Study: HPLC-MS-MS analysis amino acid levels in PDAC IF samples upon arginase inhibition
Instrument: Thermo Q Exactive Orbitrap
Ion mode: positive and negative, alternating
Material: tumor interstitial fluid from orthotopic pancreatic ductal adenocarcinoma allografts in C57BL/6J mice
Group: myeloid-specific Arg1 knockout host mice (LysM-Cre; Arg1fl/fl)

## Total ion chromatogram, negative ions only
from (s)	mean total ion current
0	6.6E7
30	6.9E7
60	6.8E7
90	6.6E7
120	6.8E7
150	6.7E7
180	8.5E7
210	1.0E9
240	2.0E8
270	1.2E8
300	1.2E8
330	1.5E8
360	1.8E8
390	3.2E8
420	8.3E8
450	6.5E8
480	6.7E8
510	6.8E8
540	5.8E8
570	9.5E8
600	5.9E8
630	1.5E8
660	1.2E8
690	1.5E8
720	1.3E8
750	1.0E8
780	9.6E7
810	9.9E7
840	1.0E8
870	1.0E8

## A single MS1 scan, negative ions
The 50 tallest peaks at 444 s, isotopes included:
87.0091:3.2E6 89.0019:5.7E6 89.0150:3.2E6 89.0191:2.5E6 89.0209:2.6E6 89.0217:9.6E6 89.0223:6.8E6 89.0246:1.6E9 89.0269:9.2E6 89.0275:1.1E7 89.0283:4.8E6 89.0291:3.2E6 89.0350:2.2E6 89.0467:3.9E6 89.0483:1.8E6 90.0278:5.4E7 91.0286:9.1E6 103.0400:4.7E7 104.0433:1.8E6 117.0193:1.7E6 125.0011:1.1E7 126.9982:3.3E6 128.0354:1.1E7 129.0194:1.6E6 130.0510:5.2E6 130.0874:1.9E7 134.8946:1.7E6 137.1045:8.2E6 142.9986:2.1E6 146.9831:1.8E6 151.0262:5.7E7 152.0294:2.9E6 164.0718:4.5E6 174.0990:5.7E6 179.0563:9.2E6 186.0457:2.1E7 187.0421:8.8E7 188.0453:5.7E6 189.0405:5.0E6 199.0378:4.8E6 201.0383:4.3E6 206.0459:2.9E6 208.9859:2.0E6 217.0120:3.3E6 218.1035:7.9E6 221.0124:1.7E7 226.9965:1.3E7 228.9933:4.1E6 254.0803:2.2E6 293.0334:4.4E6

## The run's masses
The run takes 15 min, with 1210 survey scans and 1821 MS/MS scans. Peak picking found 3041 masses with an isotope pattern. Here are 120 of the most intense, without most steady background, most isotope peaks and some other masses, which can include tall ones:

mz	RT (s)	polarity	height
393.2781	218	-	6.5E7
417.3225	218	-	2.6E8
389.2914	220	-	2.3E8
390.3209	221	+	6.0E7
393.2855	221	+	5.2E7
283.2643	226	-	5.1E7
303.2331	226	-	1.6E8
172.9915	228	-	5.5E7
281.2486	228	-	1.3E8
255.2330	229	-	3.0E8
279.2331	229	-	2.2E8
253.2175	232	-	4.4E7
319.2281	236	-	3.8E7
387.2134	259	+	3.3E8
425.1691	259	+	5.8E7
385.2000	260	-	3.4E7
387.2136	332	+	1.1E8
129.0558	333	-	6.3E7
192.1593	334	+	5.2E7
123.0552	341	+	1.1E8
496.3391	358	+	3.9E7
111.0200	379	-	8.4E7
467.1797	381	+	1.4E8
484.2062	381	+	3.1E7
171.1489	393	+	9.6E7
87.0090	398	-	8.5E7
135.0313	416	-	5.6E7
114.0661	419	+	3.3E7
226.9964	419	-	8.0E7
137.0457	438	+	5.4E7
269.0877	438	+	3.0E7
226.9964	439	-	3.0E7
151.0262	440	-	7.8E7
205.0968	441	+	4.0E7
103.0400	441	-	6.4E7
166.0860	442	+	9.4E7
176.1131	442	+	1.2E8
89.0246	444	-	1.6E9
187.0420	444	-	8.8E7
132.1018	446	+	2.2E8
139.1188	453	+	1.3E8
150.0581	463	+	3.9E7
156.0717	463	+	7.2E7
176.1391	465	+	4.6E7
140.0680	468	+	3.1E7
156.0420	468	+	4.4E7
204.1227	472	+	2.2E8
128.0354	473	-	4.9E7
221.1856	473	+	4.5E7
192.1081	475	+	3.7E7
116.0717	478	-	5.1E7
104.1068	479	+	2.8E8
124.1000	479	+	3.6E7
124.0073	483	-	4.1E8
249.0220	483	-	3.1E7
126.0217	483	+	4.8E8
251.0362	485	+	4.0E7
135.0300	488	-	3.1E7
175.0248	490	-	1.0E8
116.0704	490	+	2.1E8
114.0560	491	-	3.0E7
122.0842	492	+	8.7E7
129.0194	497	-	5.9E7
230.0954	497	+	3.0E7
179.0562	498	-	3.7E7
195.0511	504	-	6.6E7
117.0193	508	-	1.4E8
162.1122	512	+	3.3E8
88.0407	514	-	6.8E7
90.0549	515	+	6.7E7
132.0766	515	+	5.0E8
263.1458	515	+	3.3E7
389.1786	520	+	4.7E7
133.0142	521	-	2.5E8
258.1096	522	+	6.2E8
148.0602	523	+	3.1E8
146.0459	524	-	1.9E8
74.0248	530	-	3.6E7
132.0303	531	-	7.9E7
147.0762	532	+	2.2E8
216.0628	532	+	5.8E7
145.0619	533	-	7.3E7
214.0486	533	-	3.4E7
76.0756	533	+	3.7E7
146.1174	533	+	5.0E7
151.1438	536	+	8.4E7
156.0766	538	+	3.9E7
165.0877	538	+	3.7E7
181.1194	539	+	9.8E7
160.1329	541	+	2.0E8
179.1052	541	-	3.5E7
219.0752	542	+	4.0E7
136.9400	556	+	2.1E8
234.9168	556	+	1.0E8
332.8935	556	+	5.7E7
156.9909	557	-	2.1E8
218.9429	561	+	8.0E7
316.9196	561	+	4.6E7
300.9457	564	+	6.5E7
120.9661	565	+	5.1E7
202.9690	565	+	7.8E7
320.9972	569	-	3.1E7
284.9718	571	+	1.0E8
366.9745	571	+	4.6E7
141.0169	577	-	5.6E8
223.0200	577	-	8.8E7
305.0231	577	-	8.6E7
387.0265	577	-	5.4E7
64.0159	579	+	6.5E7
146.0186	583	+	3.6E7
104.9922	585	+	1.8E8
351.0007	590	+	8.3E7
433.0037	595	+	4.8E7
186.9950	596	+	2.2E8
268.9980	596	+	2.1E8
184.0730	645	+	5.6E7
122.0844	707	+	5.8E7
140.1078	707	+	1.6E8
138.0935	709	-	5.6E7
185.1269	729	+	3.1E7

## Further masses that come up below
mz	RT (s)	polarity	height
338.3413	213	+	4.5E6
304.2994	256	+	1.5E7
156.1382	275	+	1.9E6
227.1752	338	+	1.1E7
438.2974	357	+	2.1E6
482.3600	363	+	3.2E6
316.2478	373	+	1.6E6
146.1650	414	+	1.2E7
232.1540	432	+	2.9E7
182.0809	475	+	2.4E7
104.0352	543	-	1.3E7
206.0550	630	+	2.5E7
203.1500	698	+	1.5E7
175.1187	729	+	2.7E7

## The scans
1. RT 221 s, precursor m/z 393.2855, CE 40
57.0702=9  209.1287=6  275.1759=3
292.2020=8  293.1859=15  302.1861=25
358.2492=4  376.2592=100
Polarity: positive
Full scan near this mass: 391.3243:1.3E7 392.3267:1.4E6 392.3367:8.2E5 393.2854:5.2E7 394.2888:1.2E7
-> [M+NH4]+ of C21H33N3O3; best candidate, uncertain: CC(C)(C)C(=O)Nc1cc(NC(=O)C(C)(C)C)cc(NC(=O)C(C)(C)C)c1. Class: Benzene and substituted derivatives.
Possible structures for C21H33N3O3 [M+NH4]+ (probability):
CC(C)(C)C(=O)Nc1cc(NC(=O)C(C)(C)C)cc(NC(=O)C(C)(C)C)c1 0.65
N-[3,5-bis(2-methylbutanoylamino)phenyl]-2-methylbutanamide, CCC(C)C(=O)Nc1cc(NC(=O)C(C)CC)cc(NC(=O)C(C)CC)c1 0.05
something else 0.30
Peaks:
57.0702 = C4H9+
209.1287 = C11H17N2O2+
292.2020 = C16H26N3O2+
293.1859 = C16H25N2O3+
376.2592 = C21H34N3O3+ (loss of NH3)

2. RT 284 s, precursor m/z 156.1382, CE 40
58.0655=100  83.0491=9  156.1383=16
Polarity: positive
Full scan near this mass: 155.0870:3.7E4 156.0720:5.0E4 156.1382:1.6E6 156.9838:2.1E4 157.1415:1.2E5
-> Likely Triacetonamine, CC1(C)CC(=O)CC(C)(C)N1 (C9H17NO, [M+H]+). Class: Piperidines.
Possible structures for C9H17NO [M+H]+ (probability):
Triacetonamine, CC1(C)CC(=O)CC(C)(C)N1 0.85
something else 0.15
Peaks:
58.0655 = C3H8N+ (loss of C6H10O)
83.0491 = C5H7O+ (loss of C4H11N)
156.1383 = precursor

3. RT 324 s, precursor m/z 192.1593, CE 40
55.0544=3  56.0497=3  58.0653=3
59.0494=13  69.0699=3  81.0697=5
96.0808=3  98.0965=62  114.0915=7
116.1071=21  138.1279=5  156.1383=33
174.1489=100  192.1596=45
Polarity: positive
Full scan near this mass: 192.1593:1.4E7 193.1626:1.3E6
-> [M+H]+ of Triisopropanolamine (C9H21NO3); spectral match. CC(O)CN(CC(C)O)CC(C)O.
Peaks:
59.0494 = C3H7O+
81.0697 = C6H9+
96.0808 = C6H10N+
98.0965 = C6H12N+
114.0915 = C6H12NO+
116.1071 = C6H14NO+ (loss of C3H8O2)
138.1279 = C9H16N+ (loss of 3 H2O)
156.1383 = C9H18NO+ (loss of 2 H2O)
174.1489 = C9H20NO2+ (loss of H2O)
192.1596 = precursor

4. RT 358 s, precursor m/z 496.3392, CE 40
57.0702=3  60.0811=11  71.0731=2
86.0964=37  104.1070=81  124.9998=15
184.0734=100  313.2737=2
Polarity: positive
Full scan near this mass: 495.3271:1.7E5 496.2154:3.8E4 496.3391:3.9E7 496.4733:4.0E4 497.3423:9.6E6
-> Lipid: LPC 16:0 (C24H50NO7P, [M+H]+).
Peaks:
60.0811 = C3H10N+
86.0964 = C5H12N+
104.1070 = C5H14NO+
124.9998 = C2H6O4P+
184.0734 = C5H15NO4P+

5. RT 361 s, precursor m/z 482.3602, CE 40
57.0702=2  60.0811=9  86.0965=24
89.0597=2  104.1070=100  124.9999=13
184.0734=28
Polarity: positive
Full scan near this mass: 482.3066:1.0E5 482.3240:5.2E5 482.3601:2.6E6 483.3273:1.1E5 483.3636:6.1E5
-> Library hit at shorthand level: LPC O-16:0 | C24H52NO6P | [M+H]+. Belongs to ether lysophosphatidylcholine.
Peaks:
57.0702 = C4H9+
60.0811 = C3H10N+
86.0965 = C5H12N+
104.1070 = C5H14NO+
124.9999 = C2H6O4P+
184.0734 = C5H15NO4P+

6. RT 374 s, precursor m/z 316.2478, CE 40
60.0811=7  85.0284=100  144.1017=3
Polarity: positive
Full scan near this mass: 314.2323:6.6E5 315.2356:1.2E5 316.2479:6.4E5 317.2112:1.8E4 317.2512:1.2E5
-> [M+H]+ of CAR 10:0, C17H33NO4; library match, given at the level the spectrum supports. Compound class: acylcarnitine.
Peaks:
60.0811 = C3H10N+
85.0284 = C4H5O2+
144.1017 = C7H14NO2+

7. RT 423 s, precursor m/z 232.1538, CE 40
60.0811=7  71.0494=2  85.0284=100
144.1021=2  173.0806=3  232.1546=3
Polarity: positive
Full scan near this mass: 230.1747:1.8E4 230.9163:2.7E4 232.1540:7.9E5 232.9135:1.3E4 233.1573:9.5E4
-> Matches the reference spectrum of CAR 4:0: C11H22NO4, ion [M]+. Class: acylcarnitine.
Peaks:
60.0811 = C3H10N+
71.0494 = C4H7O+
85.0284 = C4H5O2+
144.1021 = C7H14NO2+ (loss of C4H8O2)
173.0806 = C8H13O4+ (loss of C3H9N)
232.1546 = precursor

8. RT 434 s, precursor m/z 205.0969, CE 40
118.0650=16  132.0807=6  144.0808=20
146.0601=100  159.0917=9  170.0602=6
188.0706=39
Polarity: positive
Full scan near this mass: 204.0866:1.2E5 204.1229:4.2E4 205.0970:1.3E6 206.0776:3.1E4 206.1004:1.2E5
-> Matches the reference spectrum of Tryptophan. Formula C11H12N2O2, ion [M+H]+, structure c12ccccc1c(CC(N)C(=O)O)c[nH]2. (Indoles and derivatives).
Peaks:
118.0650 = C8H8N+ (*c1c[nH]c2ccccc12)
132.0807 = C9H10N+ (*Cc1c[nH]c2ccccc12)
144.0808 = C10H10N+ (loss of CH3NO2)
146.0601 = C9H8NO+ (loss of C2H5NO)
159.0917 = C10H11N2+ tryptophan immonium
170.0602 = C11H8NO+ (loss of H2O + NH3)
188.0706 = C11H10NO2+ (loss of NH3)

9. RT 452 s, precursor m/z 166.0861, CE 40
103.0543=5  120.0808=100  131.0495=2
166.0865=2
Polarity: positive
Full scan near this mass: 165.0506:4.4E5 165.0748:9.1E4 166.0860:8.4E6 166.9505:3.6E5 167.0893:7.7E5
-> C9H11NO2, seen as [M+H]+. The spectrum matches Phenylalanine, c1(CC(N)C(=O)O)ccccc1 (MSI level 2). Class: Organic acids and derivatives > Carboxylic acids and derivatives.
Peaks:
103.0543 = C8H7+ (loss of CH5NO2)
120.0808 = C8H10N+ (loss of CH2O2)
131.0495 = C9H7O+ (loss of H2O + NH3)
166.0865 = precursor

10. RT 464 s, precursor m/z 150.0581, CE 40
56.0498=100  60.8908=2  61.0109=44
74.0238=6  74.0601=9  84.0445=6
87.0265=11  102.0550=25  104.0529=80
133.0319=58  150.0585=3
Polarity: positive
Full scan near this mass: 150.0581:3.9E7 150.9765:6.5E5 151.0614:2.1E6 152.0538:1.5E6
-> Putatively Methionine (C5H11NO2S, [M+H]+): CSCCC(N)C(=O)O. (Organic acids and derivatives > Carboxylic acids and derivatives).
Peaks:
56.0498 = C3H6N+ (loss of C2H6O2S)
61.0109 = C2H5S+ (loss of C3H7NO2)
74.0238 = C2H4NO2+ (loss of C3H8S)
74.0601 = C3H8NO+ (loss of C2H4OS)
84.0445 = C4H6NO+
87.0265 = C4H7S+ (loss of CH5NO2)
102.0550 = C4H8NO2+ (loss of CH4S)
104.0529 = C4H10NS+ (loss of CH2O2)
133.0319 = C5H9O2S+ (loss of NH3)
150.0585 = precursor

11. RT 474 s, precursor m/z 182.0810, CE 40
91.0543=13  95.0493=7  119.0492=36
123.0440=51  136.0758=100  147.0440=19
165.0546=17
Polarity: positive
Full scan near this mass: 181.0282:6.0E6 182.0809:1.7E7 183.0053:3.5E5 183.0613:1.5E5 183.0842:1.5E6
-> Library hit: Tyrosine; C9H11NO3; [M+H]+; NC(Cc1ccc(O)cc1)C(=O)O. Compound class: Organic acids and derivatives > Carboxylic acids and derivatives.
Peaks:
91.0543 = C7H7+ (loss of C2H5NO3)
95.0493 = C6H7O+ (loss of C3H5NO2)
119.0492 = C8H7O+ (loss of CH5NO2)
123.0440 = C7H7O2+ (loss of C2H5NO)
136.0758 = C8H10NO+ (loss of CH2O2)
147.0440 = C9H7O2+ (loss of H2O + NH3)
165.0546 = C9H9O3+ (loss of NH3)

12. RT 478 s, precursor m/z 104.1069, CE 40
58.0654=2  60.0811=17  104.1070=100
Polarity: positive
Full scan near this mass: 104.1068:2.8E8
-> Choline, C[N+](C)(C)CCO; C5H14NO, [M]+. No standard was run. Class: Organonitrogen compounds.
Possible structures for C5H14NO [M]+ (probability):
Choline, C[N+](C)(C)CCO 0.93
something else 0.07
Peaks:
58.0654 = C3H8N+ dimethyliminium
60.0811 = C3H10N+ protonated trimethylamine
104.1070 = precursor

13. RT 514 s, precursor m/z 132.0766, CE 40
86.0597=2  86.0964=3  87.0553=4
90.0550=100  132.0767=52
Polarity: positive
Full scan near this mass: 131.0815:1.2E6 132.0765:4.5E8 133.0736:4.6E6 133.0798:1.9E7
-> Likely Creatine, CN(CC(=O)O)C(=N)N (C4H9N3O2, [M+H]+). Class: Carboxylic acids and derivatives.
Possible structures for C4H9N3O2 [M+H]+ (probability):
Creatine, CN(CC(=O)O)C(=N)N 0.88
something else 0.12
Peaks:
90.0550 = C3H8NO2+ (loss of CH2N2)
132.0767 = precursor

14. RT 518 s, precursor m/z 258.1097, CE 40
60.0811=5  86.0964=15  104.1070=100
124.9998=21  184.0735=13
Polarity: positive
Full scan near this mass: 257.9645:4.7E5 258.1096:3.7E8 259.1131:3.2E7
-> [M]+, C8H21NO6P, [N+](C)(C)(C)CCOP(=O)(O)OCC(O)CO, Glycero-3-phosphocholine [level 2]. Belongs to Glycerophospholipids.
Peaks:
60.0811 = C3H10N+
86.0964 = C5H12N+
104.1070 = C5H14NO+
124.9998 = C2H6O4P+
184.0735 = C5H15NO4P+ (loss of C3H6O2)

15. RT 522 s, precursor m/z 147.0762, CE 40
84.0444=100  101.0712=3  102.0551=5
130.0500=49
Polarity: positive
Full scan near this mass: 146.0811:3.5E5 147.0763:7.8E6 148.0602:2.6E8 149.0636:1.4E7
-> Putatively Glutamine (C5H10N2O3, [M+H]+): N=C(O)CCC(N)C(=O)O. Compound class: Carboxylic acids and derivatives.
Peaks:
84.0444 = C4H6NO+ (loss of CH5NO2)
101.0712 = C4H9N2O+ (loss of CH2O2)
102.0551 = C4H8NO2+ (loss of CH3NO)
130.0500 = C5H8NO3+ (loss of NH3)

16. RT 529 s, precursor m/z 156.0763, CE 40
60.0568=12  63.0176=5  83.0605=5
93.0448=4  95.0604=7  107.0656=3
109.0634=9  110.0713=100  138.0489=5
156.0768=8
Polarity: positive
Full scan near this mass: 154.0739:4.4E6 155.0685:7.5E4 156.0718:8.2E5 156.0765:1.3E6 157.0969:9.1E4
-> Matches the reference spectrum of histidine. Formula C6H9N3O2, ion [M+H]+, structure NC(Cc1cnc[nH]1)C(=O)O. Class: Organic acids and derivatives / Carboxylic acids and derivatives.
Peaks:
83.0605 = C4H7N2+ (*Cc1cnc[nH]1)
93.0448 = C5H5N2+ (loss of CH5NO2)
95.0604 = C5H7N2+ (loss of CH3NO2)
110.0713 = C5H8N3+ histidine immonium
156.0768 = precursor

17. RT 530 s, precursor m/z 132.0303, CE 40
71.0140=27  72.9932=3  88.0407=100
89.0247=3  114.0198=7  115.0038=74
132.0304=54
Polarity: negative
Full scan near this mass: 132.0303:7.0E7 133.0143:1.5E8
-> Aspartic acid, NC(CC(=O)O)C(=O)O; C4H7NO4, [M-H]-. No standard was run. Class: Carboxylic acids and derivatives.
Possible structures for C4H7NO4 [M-H]- (probability):
Aspartic acid, NC(CC(=O)O)C(=O)O 0.95
something else 0.05
Peaks:
71.0140 = C3H3O2- (loss of CH3NO2)
88.0407 = C3H6NO2- (loss of CO2)
114.0198 = C4H4NO3- (loss of H2O)
115.0038 = C4H3O4- (loss of NH3)
132.0304 = precursor

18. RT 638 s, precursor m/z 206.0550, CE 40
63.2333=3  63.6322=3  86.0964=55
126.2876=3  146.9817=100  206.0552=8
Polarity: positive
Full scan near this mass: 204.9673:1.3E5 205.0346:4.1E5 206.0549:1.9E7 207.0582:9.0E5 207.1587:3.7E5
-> Likely Phosphocholine, C[N+](C)(C)CCOP(=O)([O-])O (C5H14NO4P, [M+Na]+). Class: Organic phosphoric acids and derivatives.
Possible structures for C5H14NO4P [M+Na]+ (probability):
Phosphocholine, C[N+](C)(C)CCOP(=O)([O-])O 0.89
something else 0.11
Peaks:
86.0964 = C5H12N+
146.9817 = C2H5NaO4P+ (loss of C3H9N)
206.0552 = precursor

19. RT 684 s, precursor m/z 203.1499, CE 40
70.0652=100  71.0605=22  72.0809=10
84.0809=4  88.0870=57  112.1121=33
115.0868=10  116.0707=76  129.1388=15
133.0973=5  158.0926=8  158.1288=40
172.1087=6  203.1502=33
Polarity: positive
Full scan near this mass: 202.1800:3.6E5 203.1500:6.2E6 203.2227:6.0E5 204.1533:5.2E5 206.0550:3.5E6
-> [M+H]+ of C8H18N4O2; best candidate, uncertain: Symmetric dimethylarginine, CN=C(NC)NCCCC(N)C(=O)O. Class: Carboxylic acids and derivatives.
Possible structures for C8H18N4O2 [M+H]+ (probability):
Symmetric dimethylarginine, CN=C(NC)NCCCC(N)C(=O)O 0.52
N,N-dimethylarginine, [H]N=C(NCCCC(N)C(=O)O)N(C)C 0.12
something else 0.36
Peaks:
70.0652 = C4H8N+
71.0605 = C3H7N2+
72.0809 = C4H10N+
88.0870 = C3H10N3+
112.1121 = C7H14N+ (loss of CH5N3O2)
115.0868 = C5H11N2O+ (loss of C3H8N2O)
116.0707 = C5H10NO2+ (loss of C3H9N3)
129.1388 = C7H17N2+ (loss of CH2N2O2)
133.0973 = C5H13N2O2+ (loss of C3H6N2)
158.0926 = C6H12N3O2+ (loss of C2H7N)
158.1288 = C7H16N3O+ (loss of CH3NO)
172.1087 = C7H14N3O2+ (loss of CH5N)
203.1502 = precursor

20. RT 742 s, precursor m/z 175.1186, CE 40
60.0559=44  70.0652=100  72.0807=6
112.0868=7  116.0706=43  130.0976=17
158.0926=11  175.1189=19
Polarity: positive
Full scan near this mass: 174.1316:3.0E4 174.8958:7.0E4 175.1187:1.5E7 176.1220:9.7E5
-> Arginine, C6H14N4O2, [M+H]+, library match (level 2). SMILES N=C(N)NCCCC(N)C(=O)O. (Organic acids and derivatives / Carboxylic acids and derivatives).
Peaks:
70.0652 = C4H8N+
72.0807 = C4H10N+
112.0868 = C5H10N3+ (loss of CH5NO2)
116.0706 = C5H10NO2+ (*CCCC(N)C(=O)O)
130.0976 = C5H12N3O+ (loss of CH3NO)
158.0926 = C6H12N3O2+ (loss of NH3)
175.1189 = precursor

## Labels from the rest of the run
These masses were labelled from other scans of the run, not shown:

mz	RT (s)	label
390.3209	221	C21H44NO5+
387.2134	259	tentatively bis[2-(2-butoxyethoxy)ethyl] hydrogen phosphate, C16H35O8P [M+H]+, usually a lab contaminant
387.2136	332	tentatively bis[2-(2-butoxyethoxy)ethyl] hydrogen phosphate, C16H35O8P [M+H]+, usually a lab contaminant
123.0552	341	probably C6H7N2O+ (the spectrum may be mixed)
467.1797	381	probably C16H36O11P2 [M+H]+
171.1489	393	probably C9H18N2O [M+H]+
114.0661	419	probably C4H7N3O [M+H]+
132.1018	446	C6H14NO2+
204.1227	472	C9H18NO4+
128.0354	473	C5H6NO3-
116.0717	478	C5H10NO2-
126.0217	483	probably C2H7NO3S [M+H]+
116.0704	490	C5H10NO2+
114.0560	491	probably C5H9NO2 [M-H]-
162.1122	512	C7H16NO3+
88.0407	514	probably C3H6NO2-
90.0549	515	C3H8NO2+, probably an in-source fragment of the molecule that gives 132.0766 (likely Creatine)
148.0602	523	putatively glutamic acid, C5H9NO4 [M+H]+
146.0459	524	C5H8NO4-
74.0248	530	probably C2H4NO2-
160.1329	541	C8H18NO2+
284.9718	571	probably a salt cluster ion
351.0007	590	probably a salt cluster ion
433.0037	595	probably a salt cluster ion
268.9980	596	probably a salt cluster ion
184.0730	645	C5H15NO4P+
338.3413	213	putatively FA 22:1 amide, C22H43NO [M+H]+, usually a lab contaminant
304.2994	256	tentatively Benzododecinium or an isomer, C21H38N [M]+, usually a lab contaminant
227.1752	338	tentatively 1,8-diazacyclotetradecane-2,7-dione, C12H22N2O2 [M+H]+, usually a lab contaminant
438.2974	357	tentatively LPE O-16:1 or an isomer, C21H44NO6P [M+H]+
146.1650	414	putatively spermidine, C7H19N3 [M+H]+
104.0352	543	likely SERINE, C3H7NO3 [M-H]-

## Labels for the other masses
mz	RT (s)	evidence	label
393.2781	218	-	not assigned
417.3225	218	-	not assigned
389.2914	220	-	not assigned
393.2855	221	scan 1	tentatively CC(C)(C)C(=O)Nc1cc(NC(=O)C(C)(C)C)cc(NC(=O)C(C)(C)C)c1, C21H33N3O3 [M+NH4]+, usually a lab contaminant
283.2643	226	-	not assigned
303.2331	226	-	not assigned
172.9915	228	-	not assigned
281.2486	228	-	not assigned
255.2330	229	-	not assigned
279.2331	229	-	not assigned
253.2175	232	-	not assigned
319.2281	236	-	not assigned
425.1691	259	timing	probably [M+K]+ of the molecule that gives 387.2134 (C16H35O8P), usually a lab contaminant
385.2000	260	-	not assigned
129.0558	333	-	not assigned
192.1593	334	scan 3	putatively Triisopropanolamine, C9H21NO3 [M+H]+, usually a lab contaminant
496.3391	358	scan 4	LPC 16:0, C24H50NO7P [M+H]+
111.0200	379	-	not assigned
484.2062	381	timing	probably [M+NH4]+ of the molecule that gives 467.1797 (C16H36O11P2)
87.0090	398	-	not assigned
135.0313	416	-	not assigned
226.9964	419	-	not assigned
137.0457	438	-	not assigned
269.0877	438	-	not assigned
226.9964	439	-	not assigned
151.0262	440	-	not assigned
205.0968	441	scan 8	putatively Tryptophan, C11H12N2O2 [M+H]+
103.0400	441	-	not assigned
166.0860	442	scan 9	putatively Phenylalanine, C9H11NO2 [M+H]+
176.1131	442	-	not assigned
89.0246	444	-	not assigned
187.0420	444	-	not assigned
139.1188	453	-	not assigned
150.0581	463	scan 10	putatively Methionine, C5H11NO2S [M+H]+
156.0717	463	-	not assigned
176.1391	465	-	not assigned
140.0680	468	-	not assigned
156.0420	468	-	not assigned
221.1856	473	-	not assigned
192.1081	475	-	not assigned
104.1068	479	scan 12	Choline, C5H14NO [M]+
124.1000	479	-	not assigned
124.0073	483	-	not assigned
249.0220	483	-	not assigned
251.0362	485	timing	probably [2M+H]+ of the molecule that gives 126.0217 (C2H7NO3S)
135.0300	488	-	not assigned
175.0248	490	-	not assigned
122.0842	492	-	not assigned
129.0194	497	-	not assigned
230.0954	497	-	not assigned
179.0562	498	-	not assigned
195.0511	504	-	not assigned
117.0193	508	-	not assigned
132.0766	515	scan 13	likely Creatine, C4H9N3O2 [M+H]+
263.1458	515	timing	probably [2M+H]+ of the molecule that gives 132.0766 (likely Creatine)
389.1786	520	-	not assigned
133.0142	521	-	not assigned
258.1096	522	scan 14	putatively Glycero-3-phosphocholine, C8H21NO6P [M]+
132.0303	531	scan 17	Aspartic acid, C4H7NO4 [M-H]-
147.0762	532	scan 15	putatively Glutamine, C5H10N2O3 [M+H]+
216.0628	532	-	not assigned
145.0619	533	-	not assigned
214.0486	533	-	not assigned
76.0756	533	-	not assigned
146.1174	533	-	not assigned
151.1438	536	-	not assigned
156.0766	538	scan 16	putatively histidine, C6H9N3O2 [M+H]+
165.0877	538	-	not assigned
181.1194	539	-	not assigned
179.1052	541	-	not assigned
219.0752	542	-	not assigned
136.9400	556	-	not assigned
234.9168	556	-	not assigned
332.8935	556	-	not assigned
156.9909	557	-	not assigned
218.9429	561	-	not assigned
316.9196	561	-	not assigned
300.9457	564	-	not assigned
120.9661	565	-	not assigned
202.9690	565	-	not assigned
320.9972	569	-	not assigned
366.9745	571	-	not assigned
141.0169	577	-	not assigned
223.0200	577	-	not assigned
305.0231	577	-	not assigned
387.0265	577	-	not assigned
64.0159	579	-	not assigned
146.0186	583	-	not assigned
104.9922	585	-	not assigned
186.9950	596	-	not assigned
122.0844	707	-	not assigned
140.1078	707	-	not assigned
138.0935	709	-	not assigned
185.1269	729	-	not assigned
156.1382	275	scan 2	likely Triacetonamine, C9H17NO [M+H]+, usually a lab contaminant
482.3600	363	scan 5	putatively LPC O-16:0, C24H52NO6P [M+H]+
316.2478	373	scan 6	putatively CAR 10:0, C17H33NO4 [M+H]+
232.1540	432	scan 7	putatively CAR 4:0, C11H22NO4 [M]+
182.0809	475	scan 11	putatively Tyrosine, C9H11NO3 [M+H]+
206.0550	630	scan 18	likely Phosphocholine, C5H14NO4P [M+Na]+
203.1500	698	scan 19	tentatively Symmetric dimethylarginine, C8H18N4O2 [M+H]+
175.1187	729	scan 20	putatively Arginine, C6H14N4O2 [M+H]+

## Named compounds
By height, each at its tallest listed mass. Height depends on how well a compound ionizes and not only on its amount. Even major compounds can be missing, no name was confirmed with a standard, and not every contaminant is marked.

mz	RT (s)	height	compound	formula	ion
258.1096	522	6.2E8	putatively Glycero-3-phosphocholine	C8H21NO6P	[M]+
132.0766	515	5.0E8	likely Creatine	C4H9N3O2	[M+H]+
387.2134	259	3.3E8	tentatively bis[2-(2-butoxyethoxy)ethyl] hydrogen phosphate, usually a lab contaminant	C16H35O8P	[M+H]+
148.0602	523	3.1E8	putatively glutamic acid	C5H9NO4	[M+H]+
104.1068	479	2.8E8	Choline	C5H14NO	[M]+
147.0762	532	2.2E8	putatively Glutamine	C5H10N2O3	[M+H]+
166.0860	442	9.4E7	putatively Phenylalanine	C9H11NO2	[M+H]+
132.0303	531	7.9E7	Aspartic acid	C4H7NO4	[M-H]-
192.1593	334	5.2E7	putatively Triisopropanolamine, usually a lab contaminant	C9H21NO3	[M+H]+
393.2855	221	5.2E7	tentatively CC(C)(C)C(=O)Nc1cc(NC(=O)C(C)(C)C)cc(NC(=O)C(C)(C)C)c1, usually a lab contaminant	C21H33N3O3	[M+NH4]+
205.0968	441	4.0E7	putatively Tryptophan	C11H12N2O2	[M+H]+
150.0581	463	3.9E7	putatively Methionine	C5H11NO2S	[M+H]+
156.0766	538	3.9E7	putatively histidine	C6H9N3O2	[M+H]+
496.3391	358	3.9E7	LPC 16:0	C24H50NO7P	[M+H]+
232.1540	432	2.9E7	putatively CAR 4:0	C11H22NO4	[M]+
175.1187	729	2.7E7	putatively Arginine	C6H14N4O2	[M+H]+
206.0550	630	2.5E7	likely Phosphocholine	C5H14NO4P	[M+Na]+
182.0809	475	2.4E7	putatively Tyrosine	C9H11NO3	[M+H]+
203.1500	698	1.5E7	tentatively Symmetric dimethylarginine	C8H18N4O2	[M+H]+
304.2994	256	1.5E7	tentatively Benzododecinium or an isomer, usually a lab contaminant	C21H38N	[M]+
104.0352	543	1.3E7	likely SERINE	C3H7NO3	[M-H]-
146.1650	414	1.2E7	putatively spermidine	C7H19N3	[M+H]+
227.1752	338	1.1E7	tentatively 1,8-diazacyclotetradecane-2,7-dione, usually a lab contaminant	C12H22N2O2	[M+H]+
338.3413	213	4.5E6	putatively FA 22:1 amide, usually a lab contaminant	C22H43NO	[M+H]+
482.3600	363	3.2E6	putatively LPC O-16:0	C24H52NO6P	[M+H]+
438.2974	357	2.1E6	tentatively LPE O-16:1 or an isomer	C21H44NO6P	[M+H]+
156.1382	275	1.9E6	likely Triacetonamine, usually a lab contaminant	C9H17NO	[M+H]+
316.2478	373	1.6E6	putatively CAR 10:0	C17H33NO4	[M+H]+